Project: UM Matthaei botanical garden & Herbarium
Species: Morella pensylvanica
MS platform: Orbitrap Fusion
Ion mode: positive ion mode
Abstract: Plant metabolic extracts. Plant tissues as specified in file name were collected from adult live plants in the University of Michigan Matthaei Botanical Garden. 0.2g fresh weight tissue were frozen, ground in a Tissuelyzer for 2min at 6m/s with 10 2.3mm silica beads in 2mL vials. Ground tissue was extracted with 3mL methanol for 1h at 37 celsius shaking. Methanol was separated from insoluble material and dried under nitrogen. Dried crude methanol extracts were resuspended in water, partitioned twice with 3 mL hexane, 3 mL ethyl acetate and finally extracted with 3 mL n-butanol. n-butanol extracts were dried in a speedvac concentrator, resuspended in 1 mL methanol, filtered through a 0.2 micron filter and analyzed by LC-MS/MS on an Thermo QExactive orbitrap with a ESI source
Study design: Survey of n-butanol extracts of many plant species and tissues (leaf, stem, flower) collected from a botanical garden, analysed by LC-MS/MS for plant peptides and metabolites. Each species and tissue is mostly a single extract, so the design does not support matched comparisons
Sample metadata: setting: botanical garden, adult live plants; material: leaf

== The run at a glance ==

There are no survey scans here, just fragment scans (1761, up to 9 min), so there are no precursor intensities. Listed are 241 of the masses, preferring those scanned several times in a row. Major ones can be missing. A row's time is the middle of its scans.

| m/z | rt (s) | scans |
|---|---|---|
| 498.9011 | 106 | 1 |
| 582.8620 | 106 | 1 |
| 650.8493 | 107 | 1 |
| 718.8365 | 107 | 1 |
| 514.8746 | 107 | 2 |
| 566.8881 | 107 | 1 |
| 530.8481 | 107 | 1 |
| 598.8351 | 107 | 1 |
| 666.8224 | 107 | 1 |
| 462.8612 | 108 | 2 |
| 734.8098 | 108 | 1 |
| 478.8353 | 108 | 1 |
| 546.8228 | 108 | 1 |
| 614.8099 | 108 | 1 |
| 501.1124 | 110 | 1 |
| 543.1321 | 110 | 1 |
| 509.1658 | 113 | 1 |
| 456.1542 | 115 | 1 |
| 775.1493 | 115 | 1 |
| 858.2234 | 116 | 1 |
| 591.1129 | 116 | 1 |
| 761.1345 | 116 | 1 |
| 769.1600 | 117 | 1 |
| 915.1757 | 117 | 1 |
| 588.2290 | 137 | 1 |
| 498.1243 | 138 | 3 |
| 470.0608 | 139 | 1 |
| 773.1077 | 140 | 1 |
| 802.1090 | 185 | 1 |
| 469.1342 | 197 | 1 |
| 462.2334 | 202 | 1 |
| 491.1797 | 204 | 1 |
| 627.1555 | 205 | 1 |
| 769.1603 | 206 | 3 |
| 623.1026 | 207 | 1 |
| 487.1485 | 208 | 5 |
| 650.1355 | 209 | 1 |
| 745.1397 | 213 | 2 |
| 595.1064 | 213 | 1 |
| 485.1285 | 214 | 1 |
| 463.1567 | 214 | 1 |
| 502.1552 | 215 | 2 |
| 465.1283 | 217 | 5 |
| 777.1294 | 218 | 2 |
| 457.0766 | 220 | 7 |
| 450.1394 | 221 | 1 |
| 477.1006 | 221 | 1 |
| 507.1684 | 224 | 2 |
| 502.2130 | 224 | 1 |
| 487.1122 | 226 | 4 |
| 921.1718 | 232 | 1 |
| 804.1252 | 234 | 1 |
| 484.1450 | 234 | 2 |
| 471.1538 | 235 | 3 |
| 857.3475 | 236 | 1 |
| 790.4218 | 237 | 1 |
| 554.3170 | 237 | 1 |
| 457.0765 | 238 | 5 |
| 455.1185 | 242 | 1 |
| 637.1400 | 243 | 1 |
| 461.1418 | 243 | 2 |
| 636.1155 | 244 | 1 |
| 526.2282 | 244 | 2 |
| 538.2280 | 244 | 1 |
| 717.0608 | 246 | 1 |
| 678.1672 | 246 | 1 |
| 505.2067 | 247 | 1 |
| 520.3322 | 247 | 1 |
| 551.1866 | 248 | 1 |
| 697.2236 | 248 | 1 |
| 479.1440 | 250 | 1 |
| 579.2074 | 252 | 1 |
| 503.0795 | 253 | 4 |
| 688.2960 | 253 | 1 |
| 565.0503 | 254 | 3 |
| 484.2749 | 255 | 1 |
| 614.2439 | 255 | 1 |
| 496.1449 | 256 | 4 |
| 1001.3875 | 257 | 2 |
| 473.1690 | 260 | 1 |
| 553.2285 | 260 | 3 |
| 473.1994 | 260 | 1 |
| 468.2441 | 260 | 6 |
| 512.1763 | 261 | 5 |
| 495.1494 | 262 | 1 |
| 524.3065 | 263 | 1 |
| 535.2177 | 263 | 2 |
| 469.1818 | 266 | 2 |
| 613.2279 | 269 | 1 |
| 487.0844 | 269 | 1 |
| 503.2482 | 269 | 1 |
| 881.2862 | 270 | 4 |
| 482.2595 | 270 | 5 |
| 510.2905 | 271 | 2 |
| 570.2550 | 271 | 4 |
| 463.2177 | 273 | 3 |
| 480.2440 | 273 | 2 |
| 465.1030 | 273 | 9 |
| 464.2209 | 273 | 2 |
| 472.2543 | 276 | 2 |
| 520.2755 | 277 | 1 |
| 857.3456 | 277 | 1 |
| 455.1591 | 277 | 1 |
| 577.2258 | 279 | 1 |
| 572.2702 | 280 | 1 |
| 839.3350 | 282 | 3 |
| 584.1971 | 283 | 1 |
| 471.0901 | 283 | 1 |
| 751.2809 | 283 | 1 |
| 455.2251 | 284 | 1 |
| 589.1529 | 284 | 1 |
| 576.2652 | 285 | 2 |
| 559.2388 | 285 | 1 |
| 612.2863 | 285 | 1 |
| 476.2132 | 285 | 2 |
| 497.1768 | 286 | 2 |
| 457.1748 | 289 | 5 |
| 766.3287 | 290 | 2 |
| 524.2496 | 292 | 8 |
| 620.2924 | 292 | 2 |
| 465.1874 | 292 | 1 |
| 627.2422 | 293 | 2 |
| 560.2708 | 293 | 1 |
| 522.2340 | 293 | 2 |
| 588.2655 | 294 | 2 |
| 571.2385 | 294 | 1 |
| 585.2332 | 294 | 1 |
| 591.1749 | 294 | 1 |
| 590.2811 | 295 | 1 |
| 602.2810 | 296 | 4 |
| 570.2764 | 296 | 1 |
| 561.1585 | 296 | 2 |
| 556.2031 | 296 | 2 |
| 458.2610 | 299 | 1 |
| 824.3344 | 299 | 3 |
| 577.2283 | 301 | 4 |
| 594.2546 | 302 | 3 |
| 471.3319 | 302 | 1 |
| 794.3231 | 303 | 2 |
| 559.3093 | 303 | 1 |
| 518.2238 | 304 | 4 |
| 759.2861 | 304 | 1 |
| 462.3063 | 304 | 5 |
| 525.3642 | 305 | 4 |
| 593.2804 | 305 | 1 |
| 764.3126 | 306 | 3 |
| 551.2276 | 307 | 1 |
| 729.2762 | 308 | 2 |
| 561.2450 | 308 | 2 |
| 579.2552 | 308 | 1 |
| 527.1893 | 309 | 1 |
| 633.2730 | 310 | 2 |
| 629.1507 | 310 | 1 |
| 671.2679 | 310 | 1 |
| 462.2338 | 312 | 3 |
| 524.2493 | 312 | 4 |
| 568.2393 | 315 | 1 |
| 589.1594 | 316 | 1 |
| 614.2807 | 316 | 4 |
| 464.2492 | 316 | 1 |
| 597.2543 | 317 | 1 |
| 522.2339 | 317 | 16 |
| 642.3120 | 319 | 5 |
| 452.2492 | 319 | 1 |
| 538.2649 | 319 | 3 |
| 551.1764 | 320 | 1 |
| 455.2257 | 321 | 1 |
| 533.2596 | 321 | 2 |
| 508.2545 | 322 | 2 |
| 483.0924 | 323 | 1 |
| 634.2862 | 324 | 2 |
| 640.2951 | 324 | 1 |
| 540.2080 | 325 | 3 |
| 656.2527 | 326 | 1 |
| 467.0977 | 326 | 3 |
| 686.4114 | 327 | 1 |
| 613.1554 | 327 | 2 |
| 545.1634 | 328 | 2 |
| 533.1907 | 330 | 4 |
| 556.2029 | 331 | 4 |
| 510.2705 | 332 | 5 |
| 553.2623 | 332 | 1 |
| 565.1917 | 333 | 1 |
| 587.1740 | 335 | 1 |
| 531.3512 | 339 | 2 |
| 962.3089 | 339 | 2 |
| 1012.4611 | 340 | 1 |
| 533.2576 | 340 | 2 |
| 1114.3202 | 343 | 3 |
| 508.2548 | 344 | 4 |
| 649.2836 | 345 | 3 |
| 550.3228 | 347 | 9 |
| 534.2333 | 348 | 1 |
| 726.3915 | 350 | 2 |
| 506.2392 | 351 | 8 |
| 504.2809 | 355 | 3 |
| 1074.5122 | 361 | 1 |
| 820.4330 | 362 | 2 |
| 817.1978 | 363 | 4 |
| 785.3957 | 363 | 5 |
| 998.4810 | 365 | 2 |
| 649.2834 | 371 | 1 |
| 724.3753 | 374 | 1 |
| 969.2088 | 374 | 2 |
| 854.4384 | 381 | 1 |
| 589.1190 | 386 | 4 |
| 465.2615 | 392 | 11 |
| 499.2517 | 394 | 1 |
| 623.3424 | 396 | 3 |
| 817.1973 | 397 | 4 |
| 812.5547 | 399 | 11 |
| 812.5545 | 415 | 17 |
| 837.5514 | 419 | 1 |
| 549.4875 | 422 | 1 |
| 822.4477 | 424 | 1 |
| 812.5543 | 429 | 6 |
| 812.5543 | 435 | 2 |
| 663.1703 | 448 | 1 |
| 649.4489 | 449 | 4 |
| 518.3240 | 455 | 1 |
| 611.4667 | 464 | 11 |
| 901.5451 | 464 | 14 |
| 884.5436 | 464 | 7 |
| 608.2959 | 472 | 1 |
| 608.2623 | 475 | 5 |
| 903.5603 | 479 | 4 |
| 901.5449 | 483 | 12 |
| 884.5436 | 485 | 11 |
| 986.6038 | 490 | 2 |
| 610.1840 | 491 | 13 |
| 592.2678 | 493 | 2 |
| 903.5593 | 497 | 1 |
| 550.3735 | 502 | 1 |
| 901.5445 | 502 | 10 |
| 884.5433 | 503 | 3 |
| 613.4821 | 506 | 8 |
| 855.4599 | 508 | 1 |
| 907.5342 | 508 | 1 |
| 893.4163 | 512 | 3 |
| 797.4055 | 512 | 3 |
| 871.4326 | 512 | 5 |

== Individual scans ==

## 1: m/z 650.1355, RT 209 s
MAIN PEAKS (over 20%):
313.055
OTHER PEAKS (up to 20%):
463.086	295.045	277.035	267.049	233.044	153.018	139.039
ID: [M+NH4]+ of C28H24O17; best candidate, uncertain: O=C(OC1Cc2c(O)cc3c(c2OC1c1cc(O)c(O)c(O)c1)C1(O)C(=O)OC(C(O)CO)C1(O)O3)c1cc(O)c(O)c(O)c1.
Chance of each structure for C28H24O17 [M+NH4]+:
- 0.50 O=C(OC1Cc2c(O)cc3c(c2OC1c1cc(O)c(O)c(O)c1)C1(O)C(=O)OC(C(O)CO)C1(O)O3)c1cc(O)c(O)c(O)c1
- 0.50 other
Peak formulas, by exact mass:
- 139.039 C7H7O3+
- 153.018 C7H5O4+
- 233.044 C12H9O5+
- 267.049 C12H11O7+
- 277.035 C13H9O7+
- 295.045 C13H11O8+
- 313.055 C13H13O9+
- 463.086 C21H19O12+

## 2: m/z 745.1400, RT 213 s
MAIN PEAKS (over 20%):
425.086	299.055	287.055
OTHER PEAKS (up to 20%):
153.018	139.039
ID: [M+H]+ of C37H28O17; a weak lead is O=C(OC1Cc2c(O)cc3c(c2OC1c1ccc(O)c(O)c1)C1c2c(O)cc(O)cc2OC(c2cc(O)c(O)c(O)c2)(O3)C1O)c1cc(O)c(O)c(O)c1 or something close to it. Likely class: Flavonoids.
Peak formulas, by exact mass:
- 139.039 C7H7O3+
- 153.018 C7H5O4+
- 287.055 C15H11O6+
- 299.055 C16H11O6+
- 425.086 C22H17O9+

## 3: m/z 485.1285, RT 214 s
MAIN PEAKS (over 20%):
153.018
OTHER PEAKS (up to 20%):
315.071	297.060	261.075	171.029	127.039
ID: [M+H]+ of C21H24O13; a weak lead is COc1cc(O)cc(OC)c1OC1OC(COC(=O)c2cc(O)c(O)c(O)c2)C(O)C(O)C1O or something close to it. Likely class: Organooxygen compounds.
Peak formulas, by exact mass:
- 127.039 C6H7O3+
- 153.018 C7H5O4+
- 171.029 C7H7O5+
- 261.075 C14H13O5+
- 297.060 C13H13O8+
- 315.071 C13H15O9+

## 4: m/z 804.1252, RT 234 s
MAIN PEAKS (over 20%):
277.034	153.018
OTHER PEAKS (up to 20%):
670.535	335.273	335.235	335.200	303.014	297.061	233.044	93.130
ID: [M+NH4]+ of C34H26O22; a weak lead is O=C(OC1OC2COC(=O)c3cc(O)c(O)c(O)c3-c3c(cc(O)c(O)c3O)C(=O)OC(C2O)C1OC(=O)c1cc(O)c(O)c(O)c1)c1cc(O)c(O)c(O)c1 or something close to it. Likely class: Tannins.
Peak formulas, by exact mass:
- 153.018 C7H5O4+
- 233.044 C12H9O5+
- 277.034 C13H9O7+
- 297.061 C13H13O8+

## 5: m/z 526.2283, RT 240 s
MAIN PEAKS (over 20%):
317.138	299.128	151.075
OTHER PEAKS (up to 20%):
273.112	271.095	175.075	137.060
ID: [M+NH4]+ of C25H32O11; a weak lead is 4,7'-Epoxy-3'-methoxy-4',5,9,9'-lignanetetrol 9'-glucoside, COc1cc(C2Oc3c(O)cc(CCCO)cc3C2COC2OC(CO)C(O)C(O)C2O)ccc1O or something close to it. Likely class: 2-arylbenzofuran flavonoids.
Chance of each structure for C25H32O11 [M+NH4]+:
- 0.28 4,7'-Epoxy-3'-methoxy-4',5,9,9'-lignanetetrol 9'-glucoside, COc1cc(C2Oc3c(O)cc(CCCO)cc3C2COC2OC(CO)C(O)C(O)C2O)ccc1O
- 0.04 Massonianoside D, COc1cc(C2Oc3c(O)cc(CCCO)cc3C2CO)ccc1OC1OC(CO)C(O)C(O)C1O
- 0.68 other
Peak formulas, by exact mass:
- 137.060 C8H9O2+
- 151.075 C9H11O2+
- 175.075 C11H11O2+
- 273.112 C16H17O4+
- 299.128 C18H19O4+
- 317.138 C18H21O5+

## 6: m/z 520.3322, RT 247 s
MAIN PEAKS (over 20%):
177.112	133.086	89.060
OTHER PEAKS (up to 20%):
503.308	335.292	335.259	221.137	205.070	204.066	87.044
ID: C22H46O12, [M+NH4]+: undecaethylene glycol or an isomer (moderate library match). OCCOCCOCCOCCOCCOCCOCCOCCOCCOCCOCCO.
Peak formulas, by exact mass:
- 87.044 C4H7O2+
- 89.060 C4H9O2+
- 133.086 C6H13O3+
- 177.112 C8H17O4+
- 221.137 C10H21O5+
- 503.308 C22H47O12+ (loss of NH3)

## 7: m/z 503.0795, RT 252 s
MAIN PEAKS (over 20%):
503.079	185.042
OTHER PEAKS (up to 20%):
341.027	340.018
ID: [M+Na]+ of C21H20O13; a weak lead is Myricetin-3-O-galactoside, O=c1c(OC2OC(CO)C(O)C(O)C2O)c(-c2cc(O)c(O)c(O)c2)oc2cc(O)cc(O)c12 or something close to it. Likely class: Flavonoids.
Peak formulas, by exact mass:
- 185.042 C6H10NaO5+
- 340.018 C15H9NaO8+•
- 341.027 C15H10NaO8+
- 503.079 C21H20NaO13+ (precursor)

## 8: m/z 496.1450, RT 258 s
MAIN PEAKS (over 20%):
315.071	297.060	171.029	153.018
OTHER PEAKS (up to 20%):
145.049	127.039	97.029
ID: [M+NH4]+ of C22H22O12; a weak lead is O=C(O)C=Cc1ccc(OC2OC(COC(=O)c3cc(O)c(O)c(O)c3)C(O)C(O)C2O)cc1 or something close to it.
Chance of each structure for C22H22O12 [M+NH4]+:
- 0.34 O=C(O)C=Cc1ccc(OC2OC(COC(=O)c3cc(O)c(O)c(O)c3)C(O)C(O)C2O)cc1
- 0.66 other
Peak formulas, by exact mass:
- 97.029 C5H5O2+
- 127.039 C6H7O3+
- 145.049 C6H9O4+
- 153.018 C7H5O4+
- 171.029 C7H7O5+
- 297.060 C13H13O8+
- 315.071 C13H15O9+

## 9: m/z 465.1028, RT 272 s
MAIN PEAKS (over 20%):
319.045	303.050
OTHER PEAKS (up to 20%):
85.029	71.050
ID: [M+H]+, C21H20O12, O=c1c(OC2OC(CO)C(O)C(O)C2O)c(-c2ccc(O)c(O)c2)oc2cc(O)cc(O)c12, Hyperoside [level 2] Alternative with the same formula: Spiraeoside (O=c1c(O)c(-c2ccc(OC3OC(CO)C(O)C(O)C3O)c(O)c2)oc2cc(O)cc(O)c12). Compound class: Phenylpropanoids and polyketides > Flavonoids.
Peak formulas, by exact mass:
- 85.029 C4H5O2+
- 303.050 C15H11O7+

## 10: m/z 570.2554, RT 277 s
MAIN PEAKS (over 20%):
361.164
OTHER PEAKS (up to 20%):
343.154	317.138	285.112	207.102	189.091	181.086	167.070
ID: [M+NH4]+ of C27H36O12; a weak lead is COc1cc(C2Oc3c(OC)cc(CCCO)cc3C2COC2OC(CO)C(O)C(O)C2O)cc(OC)c1O or something close to it. Likely class: 2-arylbenzofuran flavonoids.
Peak formulas, by exact mass:
- 167.070 C9H11O3+
- 181.086 C10H13O3+
- 189.091 C12H13O2+
- 207.102 C12H15O3+
- 285.112 C17H17O4+
- 317.138 C18H21O5+
- 343.154 C20H23O5+
- 361.164 C20H25O6+

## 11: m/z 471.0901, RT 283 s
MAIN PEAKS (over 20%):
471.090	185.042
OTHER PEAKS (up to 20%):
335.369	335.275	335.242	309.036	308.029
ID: Likely Kaempferol-3-O-glucoside, O=c1c(OC2OC(CO)C(O)C(O)C2O)c(-c2ccc(O)cc2)oc2cc(O)cc(O)c12 or a close isomer (C21H20O11, [M+Na]+). Likely class: Flavonoids.
Peak formulas, by exact mass:
- 185.042 C6H10NaO5+
- 308.029 C15H9NaO6+•
- 309.036 C15H10NaO6+
- 471.090 C21H20NaO11+ (precursor)

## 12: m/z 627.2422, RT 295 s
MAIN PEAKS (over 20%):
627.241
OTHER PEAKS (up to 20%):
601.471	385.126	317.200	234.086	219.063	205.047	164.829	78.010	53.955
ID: [M+Na]+ of C31H40O12; a weak lead is COc1cc(C(O)C(CO)Oc2ccc(C(O)C(CO)Oc3c(OC)cc(CCCO)cc3OC)cc2OC)ccc1O or something close to it. A better scan would help confirm this.
Chance of each structure for C31H40O12 [M+Na]+:
- 0.33 COc1cc(C(O)C(CO)Oc2ccc(C(O)C(CO)Oc3c(OC)cc(CCCO)cc3OC)cc2OC)ccc1O
- 0.67 other
Peak formulas, by exact mass:
- 205.047 C9H10NaO4+
- 219.063 C10H12NaO4+
- 234.086 C11H15NaO4+•
- 385.126 C19H22NaO7+
- 627.241 C31H40NaO12+ (precursor)

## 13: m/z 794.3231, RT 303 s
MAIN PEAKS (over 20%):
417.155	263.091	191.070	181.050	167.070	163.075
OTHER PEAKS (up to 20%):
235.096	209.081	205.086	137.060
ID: [M+NH4]+ of C38H48O17; a weak lead is COc1cc(C(O)C(CO)Oc2c(OC)cc(C3OC(c4cc(OC)c(O)c(OC)c4)C4COCC34)cc2OC)ccc1OC1OC(CO)C(O)C(O)C1O or something close to it. Likely class: Lignan glycosides.
Peak formulas, by exact mass:
- 137.060 C8H9O2+
- 163.075 C10H11O2+
- 167.070 C9H11O3+
- 181.050 C9H9O4+
- 191.070 C11H11O3+
- 205.086 C12H13O3+
- 209.081 C11H13O4+
- 235.096 C13H15O4+
- 263.091 C14H15O5+
- 417.155 C22H25O8+

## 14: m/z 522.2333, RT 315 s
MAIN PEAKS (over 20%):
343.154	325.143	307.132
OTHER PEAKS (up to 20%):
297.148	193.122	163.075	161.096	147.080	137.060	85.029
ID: Likely formula C26H32O10 ([M+NH4]+, ion C26H36NO10+). Likely class: Lignan glycosides.
Peak formulas, by exact mass:
- 85.029 C4H5O2+
- 137.060 C8H9O2+
- 147.080 C10H11O+
- 161.096 C11H13O+
- 163.075 C10H11O2+
- 193.122 C12H17O2+
- 297.148 C19H21O3+
- 325.143 C20H21O4+
- 343.154 C20H23O5+

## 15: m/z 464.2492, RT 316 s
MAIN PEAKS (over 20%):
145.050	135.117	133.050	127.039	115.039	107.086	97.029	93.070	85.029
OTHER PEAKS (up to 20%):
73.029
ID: [M+NH4]+ of C21H34O10; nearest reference O1C(COC2OCC(O)(CO)C2O)C(O)C(O)C(O)C1OCC1=CCC2CC1C2(C)C, or a close isomer. Alternative with the same formula: [(1S,5R)-6,6-Dimethylbicyclo[3.1.1]hept-2-en-2-yl]methyl 6-O-alpha-L-arabinopyranosyl-beta-D-glucopyranoside (CC1(C)C2CC=C(COC3OC(COC4OCC(O)C(O)C4O)C(O)C(O)C3O)C1C2). Belongs to Lipids and lipid-like molecules / Prenol lipids.
Peak formulas, by exact mass:
- 73.029 C3H5O2+
- 85.029 C4H5O2+
- 93.070 C7H9+
- 97.029 C5H5O2+
- 107.086 C8H11+
- 115.039 C5H7O3+
- 127.039 C6H7O3+
- 133.050 C5H9O4+
- 135.117 C10H15+
- 145.050 C6H9O4+

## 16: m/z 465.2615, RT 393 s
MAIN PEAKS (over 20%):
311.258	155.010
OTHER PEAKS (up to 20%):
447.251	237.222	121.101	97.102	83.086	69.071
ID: Tentatively the lipid LPG 16:1 (C22H43O9P, [M+H-H2O]+).
Peak formulas, by exact mass:
- 69.071 C5H9+
- 83.086 C6H11+
- 97.102 C7H13+
- 121.101 C9H13+
- 155.010 C3H8O5P+
- 237.222 C16H29O+
- 311.258 C19H35O3+
- 447.251 C22H40O7P+ (loss of H2O)

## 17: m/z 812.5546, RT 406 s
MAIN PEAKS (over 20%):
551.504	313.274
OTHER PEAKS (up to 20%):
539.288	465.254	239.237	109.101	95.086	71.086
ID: SQDG 16:0_16:0, C41H78O12S, [M+NH4]+; sulfoquinovosyldiacylglycerol by its class-specific fragments.
Peak formulas, by exact mass:
- 71.086 C5H11+
- 95.086 C7H11+
- 109.101 C8H13+
- 239.237 C16H31O+
- 313.274 C19H37O3+
- 465.254 C22H41O8S+
- 539.288 C25H47O10S+
- 551.504 C35H67O4+

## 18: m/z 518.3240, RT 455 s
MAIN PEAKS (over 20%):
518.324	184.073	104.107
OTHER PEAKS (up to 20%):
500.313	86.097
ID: Lipid: LPC 18:3 (C26H48NO7P, [M+H]+).
Peak formulas, by exact mass:
- 86.097 C5H12N+
- 104.107 C5H14NO+
- 184.073 C5H15NO4P+
- 500.313 C26H47NO6P+ (loss of H2O)
- 518.324 C26H49NO7P+ (precursor)

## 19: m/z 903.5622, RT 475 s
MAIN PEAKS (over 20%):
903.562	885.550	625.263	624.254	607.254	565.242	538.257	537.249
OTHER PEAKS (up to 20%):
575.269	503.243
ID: [M+H]+ of C55H74N4O7; a weak lead is C=Cc1c(C)c2cc3nc(c4c5nc(cc6[nH]c(cc1[nH]2)c(C)c6CC)C(C)=C5C(=O)OC4(O)C(=O)OC)C(CCC(=O)OCC=C(C)CCCC(C)CCCC(C)CCCC(C)C)C3C or something close to it. Likely class: Tetrapyrroles and derivatives.
Peak formulas, by exact mass:
- 537.249 C32H33N4O4+
- 565.242 C33H33N4O5+
- 575.269 C37H37NO5+•
- 607.254 C35H35N4O6+
- 625.263 C35H37N4O7+
- 885.550 C55H73N4O6+ (loss of H2O)
- 903.562 C55H75N4O7+ (precursor)

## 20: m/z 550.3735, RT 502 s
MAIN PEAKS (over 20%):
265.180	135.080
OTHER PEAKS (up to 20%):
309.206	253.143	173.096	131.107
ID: [M+NH4]+ of C31H48O7; best candidate, uncertain: CCCCOCCOCC(O)COc1ccc(C(C)(C)c2ccc(OCC(O)COCCCC)cc2)cc1. Likely class: Benzene and substituted derivatives.
Chance of each structure for C31H48O7 [M+NH4]+:
- 0.65 CCCCOCCOCC(O)COc1ccc(C(C)(C)c2ccc(OCC(O)COCCCC)cc2)cc1
- 0.03 CC(C)COCCOCC(O)COc1ccc(C(C)(C)c2ccc(OCC(O)COCC(C)C)cc2)cc1 (in silico)
- 0.32 other
Peak formulas, by exact mass:
- 131.107 C7H15O2+
- 135.080 C9H11O+
- 173.096 C12H13O+
- 253.143 C14H21O4+
- 265.180 C16H25O3+
- 309.206 C18H29O4+

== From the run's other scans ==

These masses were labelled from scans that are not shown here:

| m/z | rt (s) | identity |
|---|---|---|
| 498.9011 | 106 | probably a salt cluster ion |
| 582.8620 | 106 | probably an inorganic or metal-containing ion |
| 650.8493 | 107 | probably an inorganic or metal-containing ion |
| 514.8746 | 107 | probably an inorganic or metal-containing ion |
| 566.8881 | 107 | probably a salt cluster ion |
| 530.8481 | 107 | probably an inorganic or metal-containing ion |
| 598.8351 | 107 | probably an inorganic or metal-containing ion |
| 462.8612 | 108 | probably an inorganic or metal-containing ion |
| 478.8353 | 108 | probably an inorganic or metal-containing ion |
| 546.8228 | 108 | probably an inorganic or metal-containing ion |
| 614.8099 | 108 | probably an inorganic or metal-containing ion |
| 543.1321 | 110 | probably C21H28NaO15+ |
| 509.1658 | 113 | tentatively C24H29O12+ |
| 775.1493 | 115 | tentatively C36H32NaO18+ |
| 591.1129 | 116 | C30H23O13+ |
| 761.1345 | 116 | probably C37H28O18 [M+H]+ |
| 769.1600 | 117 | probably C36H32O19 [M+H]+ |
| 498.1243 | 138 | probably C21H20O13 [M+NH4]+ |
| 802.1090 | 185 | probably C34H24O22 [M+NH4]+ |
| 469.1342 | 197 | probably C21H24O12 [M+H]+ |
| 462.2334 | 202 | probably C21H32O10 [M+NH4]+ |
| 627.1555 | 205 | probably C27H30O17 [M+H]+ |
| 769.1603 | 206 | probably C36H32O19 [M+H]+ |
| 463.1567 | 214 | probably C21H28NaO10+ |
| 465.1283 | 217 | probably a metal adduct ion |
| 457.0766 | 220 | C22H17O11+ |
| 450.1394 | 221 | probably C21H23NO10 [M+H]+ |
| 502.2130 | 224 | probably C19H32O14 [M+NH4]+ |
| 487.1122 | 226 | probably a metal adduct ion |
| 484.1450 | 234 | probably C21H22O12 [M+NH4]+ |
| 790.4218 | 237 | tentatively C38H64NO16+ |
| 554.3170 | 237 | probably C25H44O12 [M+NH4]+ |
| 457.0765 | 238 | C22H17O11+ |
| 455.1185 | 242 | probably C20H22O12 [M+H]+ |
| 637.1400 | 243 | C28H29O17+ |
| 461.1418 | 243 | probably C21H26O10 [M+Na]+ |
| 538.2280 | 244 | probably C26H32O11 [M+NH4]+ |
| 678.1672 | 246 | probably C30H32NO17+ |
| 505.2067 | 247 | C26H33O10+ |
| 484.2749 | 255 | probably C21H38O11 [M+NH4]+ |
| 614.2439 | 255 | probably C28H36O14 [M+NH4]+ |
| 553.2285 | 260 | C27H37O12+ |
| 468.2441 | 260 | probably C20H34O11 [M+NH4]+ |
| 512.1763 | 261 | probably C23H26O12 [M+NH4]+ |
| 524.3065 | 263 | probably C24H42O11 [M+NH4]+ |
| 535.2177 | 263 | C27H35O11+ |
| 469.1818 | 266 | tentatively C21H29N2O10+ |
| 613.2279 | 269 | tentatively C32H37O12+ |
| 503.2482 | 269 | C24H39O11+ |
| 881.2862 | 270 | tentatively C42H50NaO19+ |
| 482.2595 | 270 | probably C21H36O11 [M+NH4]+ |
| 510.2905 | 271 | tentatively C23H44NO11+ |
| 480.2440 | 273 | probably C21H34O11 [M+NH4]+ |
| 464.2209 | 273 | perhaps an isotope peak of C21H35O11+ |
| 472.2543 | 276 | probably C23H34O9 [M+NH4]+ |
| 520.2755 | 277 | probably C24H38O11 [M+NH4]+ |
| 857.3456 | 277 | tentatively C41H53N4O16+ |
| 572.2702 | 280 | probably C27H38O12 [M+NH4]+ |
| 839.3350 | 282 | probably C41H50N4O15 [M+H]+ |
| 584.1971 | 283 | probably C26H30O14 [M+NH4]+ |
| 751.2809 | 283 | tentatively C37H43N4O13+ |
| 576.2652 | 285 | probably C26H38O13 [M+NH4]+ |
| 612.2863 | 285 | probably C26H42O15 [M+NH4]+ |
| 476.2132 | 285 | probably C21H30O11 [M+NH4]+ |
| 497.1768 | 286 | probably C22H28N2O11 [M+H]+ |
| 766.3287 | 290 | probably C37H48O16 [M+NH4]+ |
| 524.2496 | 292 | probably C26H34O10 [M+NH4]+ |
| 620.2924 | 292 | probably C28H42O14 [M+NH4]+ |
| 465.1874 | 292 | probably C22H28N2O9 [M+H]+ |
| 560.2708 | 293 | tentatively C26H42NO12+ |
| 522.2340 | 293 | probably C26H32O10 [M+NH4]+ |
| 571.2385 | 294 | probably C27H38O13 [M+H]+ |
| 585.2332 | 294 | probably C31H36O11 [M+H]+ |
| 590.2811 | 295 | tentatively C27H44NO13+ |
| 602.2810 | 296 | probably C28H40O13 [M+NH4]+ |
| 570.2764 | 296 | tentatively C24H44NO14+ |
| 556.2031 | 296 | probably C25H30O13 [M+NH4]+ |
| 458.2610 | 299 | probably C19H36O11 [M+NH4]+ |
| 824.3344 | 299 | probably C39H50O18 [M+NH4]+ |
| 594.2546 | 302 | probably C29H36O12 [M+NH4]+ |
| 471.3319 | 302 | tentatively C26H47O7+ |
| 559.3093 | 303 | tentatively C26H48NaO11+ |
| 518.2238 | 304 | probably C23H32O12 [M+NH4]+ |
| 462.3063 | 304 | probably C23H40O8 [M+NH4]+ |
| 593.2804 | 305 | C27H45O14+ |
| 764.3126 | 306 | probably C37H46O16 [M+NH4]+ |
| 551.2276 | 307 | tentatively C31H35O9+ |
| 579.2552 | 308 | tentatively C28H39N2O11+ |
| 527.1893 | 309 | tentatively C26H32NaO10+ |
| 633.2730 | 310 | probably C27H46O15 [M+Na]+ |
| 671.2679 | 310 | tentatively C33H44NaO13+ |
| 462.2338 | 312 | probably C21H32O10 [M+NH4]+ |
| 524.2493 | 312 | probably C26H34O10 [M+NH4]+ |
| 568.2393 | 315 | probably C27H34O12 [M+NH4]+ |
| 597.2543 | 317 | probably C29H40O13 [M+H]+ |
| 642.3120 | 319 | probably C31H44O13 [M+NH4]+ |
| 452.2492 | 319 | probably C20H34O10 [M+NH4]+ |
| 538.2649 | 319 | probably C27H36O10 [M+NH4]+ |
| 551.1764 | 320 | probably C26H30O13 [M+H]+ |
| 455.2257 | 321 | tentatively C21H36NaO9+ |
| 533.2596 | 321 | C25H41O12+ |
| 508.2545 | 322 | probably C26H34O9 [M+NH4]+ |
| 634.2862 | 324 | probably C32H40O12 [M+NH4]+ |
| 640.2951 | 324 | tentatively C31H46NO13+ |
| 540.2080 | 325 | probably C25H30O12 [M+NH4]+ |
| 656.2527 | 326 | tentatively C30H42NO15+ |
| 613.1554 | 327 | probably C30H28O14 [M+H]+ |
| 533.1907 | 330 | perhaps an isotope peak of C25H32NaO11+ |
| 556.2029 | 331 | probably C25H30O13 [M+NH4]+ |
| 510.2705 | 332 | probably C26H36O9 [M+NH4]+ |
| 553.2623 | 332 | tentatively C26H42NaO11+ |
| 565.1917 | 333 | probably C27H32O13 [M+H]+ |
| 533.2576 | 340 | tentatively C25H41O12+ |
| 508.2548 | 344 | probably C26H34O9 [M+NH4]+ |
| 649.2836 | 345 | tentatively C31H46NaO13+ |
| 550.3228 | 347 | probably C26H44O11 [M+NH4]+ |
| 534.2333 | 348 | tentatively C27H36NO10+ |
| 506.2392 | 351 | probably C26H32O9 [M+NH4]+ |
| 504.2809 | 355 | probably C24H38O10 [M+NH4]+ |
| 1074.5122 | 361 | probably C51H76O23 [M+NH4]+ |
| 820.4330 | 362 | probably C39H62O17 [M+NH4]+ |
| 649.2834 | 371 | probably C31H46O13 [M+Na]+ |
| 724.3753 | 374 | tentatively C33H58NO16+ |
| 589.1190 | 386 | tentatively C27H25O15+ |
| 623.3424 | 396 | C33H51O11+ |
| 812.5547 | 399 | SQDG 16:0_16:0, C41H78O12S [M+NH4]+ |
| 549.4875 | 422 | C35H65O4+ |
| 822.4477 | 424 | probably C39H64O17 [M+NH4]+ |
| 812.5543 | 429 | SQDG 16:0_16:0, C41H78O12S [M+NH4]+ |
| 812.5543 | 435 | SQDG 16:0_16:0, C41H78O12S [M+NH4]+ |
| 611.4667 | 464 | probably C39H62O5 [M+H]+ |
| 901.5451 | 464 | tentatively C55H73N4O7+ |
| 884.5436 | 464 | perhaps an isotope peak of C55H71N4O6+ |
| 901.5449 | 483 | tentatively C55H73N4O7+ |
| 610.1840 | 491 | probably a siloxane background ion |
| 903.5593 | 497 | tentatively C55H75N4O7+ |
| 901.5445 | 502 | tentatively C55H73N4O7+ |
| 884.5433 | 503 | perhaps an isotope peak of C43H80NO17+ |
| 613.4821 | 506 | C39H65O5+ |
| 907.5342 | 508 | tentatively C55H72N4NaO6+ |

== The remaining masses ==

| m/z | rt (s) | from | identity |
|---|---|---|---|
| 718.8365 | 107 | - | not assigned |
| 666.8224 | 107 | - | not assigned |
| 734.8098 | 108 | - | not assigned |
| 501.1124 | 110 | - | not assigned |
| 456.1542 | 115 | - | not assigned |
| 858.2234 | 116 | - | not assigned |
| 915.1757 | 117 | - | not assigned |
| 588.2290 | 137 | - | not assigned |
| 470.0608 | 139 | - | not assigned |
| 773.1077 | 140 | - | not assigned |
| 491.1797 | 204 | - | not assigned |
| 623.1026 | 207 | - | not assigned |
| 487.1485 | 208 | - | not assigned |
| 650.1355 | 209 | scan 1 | tentatively O=C(OC1Cc2c(O)cc3c(c2OC1c1cc(O)c(O)c(O)c1)C1(O)C(=O)OC(C(O)CO)C1(O)O3)c1cc(O)c(O)c(O)c1, C28H24O17 [M+NH4]+ |
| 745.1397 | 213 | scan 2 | tentatively O=C(OC1Cc2c(O)cc3c(c2OC1c1ccc(O)c(O)c1)C1c2c(O)cc(O)cc2OC(c2cc(O)c(O)c(O)c2)(O3)C1O)c1cc(O)c(O)c(O)c1 or an isomer, C37H28O17 [M+H]+ |
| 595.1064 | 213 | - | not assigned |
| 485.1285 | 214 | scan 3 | tentatively COc1cc(O)cc(OC)c1OC1OC(COC(=O)c2cc(O)c(O)c(O)c2)C(O)C(O)C1O or an isomer, C21H24O13 [M+H]+ |
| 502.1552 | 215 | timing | probably [M+NH4]+ of the molecule that gives 485.1285 (C21H24O13) |
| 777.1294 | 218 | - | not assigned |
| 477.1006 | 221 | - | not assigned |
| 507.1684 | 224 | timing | probably [M+Na]+ of the molecule that gives 502.2130 (C19H32O14) |
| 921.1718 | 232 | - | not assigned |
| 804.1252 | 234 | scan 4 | tentatively O=C(OC1OC2COC(=O)c3cc(O)c(O)c(O)c3-c3c(cc(O)c(O)c3O)C(=O)OC(C2O)C1OC(=O)c1cc(O)c(O)c(O)c1)c1cc(O)c(O)c(O)c1 or an isomer, C34H26O22 [M+NH4]+ |
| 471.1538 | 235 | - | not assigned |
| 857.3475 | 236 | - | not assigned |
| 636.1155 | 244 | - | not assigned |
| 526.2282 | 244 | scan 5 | tentatively 4,7'-Epoxy-3'-methoxy-4',5,9,9'-lignanetetrol 9'-glucoside or an isomer, C25H32O11 [M+NH4]+ |
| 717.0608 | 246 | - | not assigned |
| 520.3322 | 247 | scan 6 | tentatively undecaethylene glycol or an isomer, C22H46O12 [M+NH4]+, usually a lab contaminant |
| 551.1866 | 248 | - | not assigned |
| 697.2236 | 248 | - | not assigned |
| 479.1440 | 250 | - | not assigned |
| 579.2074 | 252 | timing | probably [M+H-H2O]+ of the molecule that gives 614.2439 (C28H36O14) |
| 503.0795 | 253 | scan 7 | tentatively Myricetin-3-O-galactoside or an isomer, C21H20O13 [M+Na]+ |
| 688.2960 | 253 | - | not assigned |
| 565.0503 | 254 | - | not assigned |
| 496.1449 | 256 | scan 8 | tentatively O=C(O)C=Cc1ccc(OC2OC(COC(=O)c3cc(O)c(O)c(O)c3)C(O)C(O)C2O)cc1 or an isomer, C22H22O12 [M+NH4]+ |
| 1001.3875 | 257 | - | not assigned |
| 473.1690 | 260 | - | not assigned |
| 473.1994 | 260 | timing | probably [M+Na]+ of the molecule that gives 468.2441 (C20H34O11) |
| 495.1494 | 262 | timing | probably [M+H]+ of the molecule that gives 512.1763 (C23H26O12) |
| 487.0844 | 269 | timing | probably [M+Na]+ of the molecule that gives 465.1030 (putatively Hyperoside or an isomer) |
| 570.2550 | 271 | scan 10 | tentatively COc1cc(C2Oc3c(OC)cc(CCCO)cc3C2COC2OC(CO)C(O)C(O)C2O)cc(OC)c1O or an isomer, C27H36O12 [M+NH4]+ |
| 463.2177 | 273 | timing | probably [M+H]+ of the molecule that gives 480.2440 (C21H34O11) |
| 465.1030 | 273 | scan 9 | putatively Hyperoside or an isomer, C21H20O12 [M+H]+ |
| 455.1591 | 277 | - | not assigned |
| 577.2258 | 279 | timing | probably [M+Na]+ of the molecule that gives 572.2702 (C27H38O12) |
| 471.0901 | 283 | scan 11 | likely Kaempferol-3-O-glucoside or an isomer, C21H20O11 [M+Na]+ |
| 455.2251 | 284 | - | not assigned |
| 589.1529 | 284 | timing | probably [M+Na]+ of the molecule that gives 584.1971 (C26H30O14) |
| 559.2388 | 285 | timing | probably [M+H]+ of the molecule that gives 576.2652 (C26H38O13) |
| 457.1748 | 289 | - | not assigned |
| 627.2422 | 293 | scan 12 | tentatively COc1cc(C(O)C(CO)Oc2ccc(C(O)C(CO)Oc3c(OC)cc(CCCO)cc3OC)cc2OC)ccc1O or an isomer, C31H40O12 [M+Na]+ |
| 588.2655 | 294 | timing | probably [M+NH4]+ of the molecule that gives 571.2385 (C27H38O13) |
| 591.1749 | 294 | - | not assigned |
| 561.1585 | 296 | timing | probably [M+Na]+ of the molecule that gives 556.2031 (C25H30O13) |
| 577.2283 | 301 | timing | probably [M+H]+ of the molecule that gives 594.2546 (C29H36O12) |
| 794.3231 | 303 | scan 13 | tentatively COc1cc(C(O)C(CO)Oc2c(OC)cc(C3OC(c4cc(OC)c(O)c(OC)c4)C4COCC34)cc2OC)ccc1OC1OC(CO)C(O)C(O)C1O or an isomer, C38H48O17 [M+NH4]+ |
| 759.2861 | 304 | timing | probably [M+H-H2O]+ of the molecule that gives 794.3231 (C38H48O17) |
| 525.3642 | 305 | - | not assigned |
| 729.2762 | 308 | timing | probably [M+H-H2O]+ of the molecule that gives 764.3126 (C37H46O16) |
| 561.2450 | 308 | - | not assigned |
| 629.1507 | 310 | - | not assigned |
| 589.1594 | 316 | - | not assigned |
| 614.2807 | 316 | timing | probably [M+NH4]+ of the molecule that gives 597.2543 (C29H40O13) |
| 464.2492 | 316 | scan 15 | tentatively CC1(C)C2CC=C(COC3OC(COC4OCC(O)(CO)C4O)C(O)C(O)C3O)C1C2 or an isomer, C21H34O10 [M+NH4]+ |
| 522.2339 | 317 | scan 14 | probably C26H32O10 [M+NH4]+ |
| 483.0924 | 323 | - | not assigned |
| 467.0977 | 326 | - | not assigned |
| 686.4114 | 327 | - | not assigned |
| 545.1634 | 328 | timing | probably [M+Na]+ of the molecule that gives 540.2080 (C25H30O12) |
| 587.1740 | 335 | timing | probably [M+Na]+ of the molecule that gives 565.1917 (C27H32O13) |
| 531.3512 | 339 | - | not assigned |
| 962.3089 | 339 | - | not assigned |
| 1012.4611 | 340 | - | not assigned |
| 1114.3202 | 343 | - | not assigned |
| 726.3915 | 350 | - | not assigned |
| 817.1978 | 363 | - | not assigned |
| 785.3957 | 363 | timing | probably [M+H-H2O]+ of the molecule that gives 820.4330 (C39H62O17) |
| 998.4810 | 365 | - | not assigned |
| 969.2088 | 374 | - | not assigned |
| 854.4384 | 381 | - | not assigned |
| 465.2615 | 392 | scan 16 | tentatively LPG 16:1, C22H43O9P [M+H-H2O]+ |
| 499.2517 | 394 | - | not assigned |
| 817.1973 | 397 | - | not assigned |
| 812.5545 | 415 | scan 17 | SQDG 16:0_16:0, C41H78O12S [M+NH4]+ |
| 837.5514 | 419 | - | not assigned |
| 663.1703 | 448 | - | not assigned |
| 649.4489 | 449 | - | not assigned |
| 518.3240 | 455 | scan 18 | LPC 18:3, C26H48NO7P [M+H]+ |
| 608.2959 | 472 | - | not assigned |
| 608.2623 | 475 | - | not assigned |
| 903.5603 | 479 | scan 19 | tentatively C=Cc1c(C)c2cc3nc(c4c5nc(cc6[nH]c(cc1[nH]2)c(C)c6CC)C(C)=C5C(=O)OC4(O)C(=O)OC)C(CCC(=O)OCC=C(C)CCCC(C)CCCC(C)CCCC(C)C)C3C or an isomer, C55H74N4O7 [M+H]+ |
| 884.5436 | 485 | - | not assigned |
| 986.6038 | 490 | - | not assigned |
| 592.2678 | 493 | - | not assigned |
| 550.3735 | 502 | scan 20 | tentatively CCCCOCCOCC(O)COc1ccc(C(C)(C)c2ccc(OCC(O)COCCCC)cc2)cc1, C31H48O7 [M+NH4]+, usually a lab contaminant |
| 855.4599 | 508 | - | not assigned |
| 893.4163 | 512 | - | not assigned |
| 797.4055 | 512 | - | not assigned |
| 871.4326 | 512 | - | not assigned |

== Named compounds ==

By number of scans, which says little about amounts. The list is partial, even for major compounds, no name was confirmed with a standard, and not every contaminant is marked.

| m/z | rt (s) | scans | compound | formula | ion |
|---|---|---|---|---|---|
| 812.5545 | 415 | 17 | SQDG 16:0_16:0 | C41H78O12S | [M+NH4]+ |
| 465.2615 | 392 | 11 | tentatively LPG 16:1 | C22H43O9P | [M+H-H2O]+ |
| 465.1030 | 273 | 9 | putatively Hyperoside or an isomer | C21H20O12 | [M+H]+ |
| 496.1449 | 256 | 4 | tentatively O=C(O)C=Cc1ccc(OC2OC(COC(=O)c3cc(O)c(O)c(O)c3)C(O)C(O)C2O)cc1 or an isomer | C22H22O12 | [M+NH4]+ |
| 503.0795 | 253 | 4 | tentatively Myricetin-3-O-galactoside or an isomer | C21H20O13 | [M+Na]+ |
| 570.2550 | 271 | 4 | tentatively COc1cc(C2Oc3c(OC)cc(CCCO)cc3C2COC2OC(CO)C(O)C(O)C2O)cc(OC)c1O or an isomer | C27H36O12 | [M+NH4]+ |
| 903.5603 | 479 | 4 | tentatively C=Cc1c(C)c2cc3nc(c4c5nc(cc6[nH]c(cc1[nH]2)c(C)c6CC)C(C)=C5C(=O)OC4(O)C(=O)OC)C(CCC(=O)OCC=C(C)CCCC(C)CCCC(C)CCCC(C)C)C3C or an isomer | C55H74N4O7 | [M+H]+ |
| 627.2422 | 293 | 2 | tentatively COc1cc(C(O)C(CO)Oc2ccc(C(O)C(CO)Oc3c(OC)cc(CCCO)cc3OC)cc2OC)ccc1O or an isomer | C31H40O12 | [M+Na]+ |
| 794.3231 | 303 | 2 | tentatively COc1cc(C(O)C(CO)Oc2c(OC)cc(C3OC(c4cc(OC)c(O)c(OC)c4)C4COCC34)cc2OC)ccc1OC1OC(CO)C(O)C(O)C1O or an isomer | C38H48O17 | [M+NH4]+ |
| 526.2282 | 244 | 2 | tentatively 4,7'-Epoxy-3'-methoxy-4',5,9,9'-lignanetetrol 9'-glucoside or an isomer | C25H32O11 | [M+NH4]+ |
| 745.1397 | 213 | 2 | tentatively O=C(OC1Cc2c(O)cc3c(c2OC1c1ccc(O)c(O)c1)C1c2c(O)cc(O)cc2OC(c2cc(O)c(O)c(O)c2)(O3)C1O)c1cc(O)c(O)c(O)c1 or an isomer | C37H28O17 | [M+H]+ |
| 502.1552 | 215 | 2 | tentatively COc1cc(O)cc(OC)c1OC1OC(COC(=O)c2cc(O)c(O)c(O)c2)C(O)C(O)C1O or an isomer | C21H24O13 | probably [M+NH4]+ |
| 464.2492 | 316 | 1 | tentatively CC1(C)C2CC=C(COC3OC(COC4OCC(O)(CO)C4O)C(O)C(O)C3O)C1C2 or an isomer | C21H34O10 | [M+NH4]+ |
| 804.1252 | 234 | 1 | tentatively O=C(OC1OC2COC(=O)c3cc(O)c(O)c(O)c3-c3c(cc(O)c(O)c3O)C(=O)OC(C2O)C1OC(=O)c1cc(O)c(O)c(O)c1)c1cc(O)c(O)c(O)c1 or an isomer | C34H26O22 | [M+NH4]+ |
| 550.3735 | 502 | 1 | tentatively CCCCOCCOCC(O)COc1ccc(C(C)(C)c2ccc(OCC(O)COCCCC)cc2)cc1, usually a lab contaminant | C31H48O7 | [M+NH4]+ |
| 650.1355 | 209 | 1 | tentatively O=C(OC1Cc2c(O)cc3c(c2OC1c1cc(O)c(O)c(O)c1)C1(O)C(=O)OC(C(O)CO)C1(O)O3)c1cc(O)c(O)c(O)c1 | C28H24O17 | [M+NH4]+ |
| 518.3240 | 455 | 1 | LPC 18:3 | C26H48NO7P | [M+H]+ |
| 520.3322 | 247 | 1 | tentatively undecaethylene glycol or an isomer, usually a lab contaminant | C22H46O12 | [M+NH4]+ |
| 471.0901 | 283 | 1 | likely Kaempferol-3-O-glucoside or an isomer | C21H20O11 | [M+Na]+ |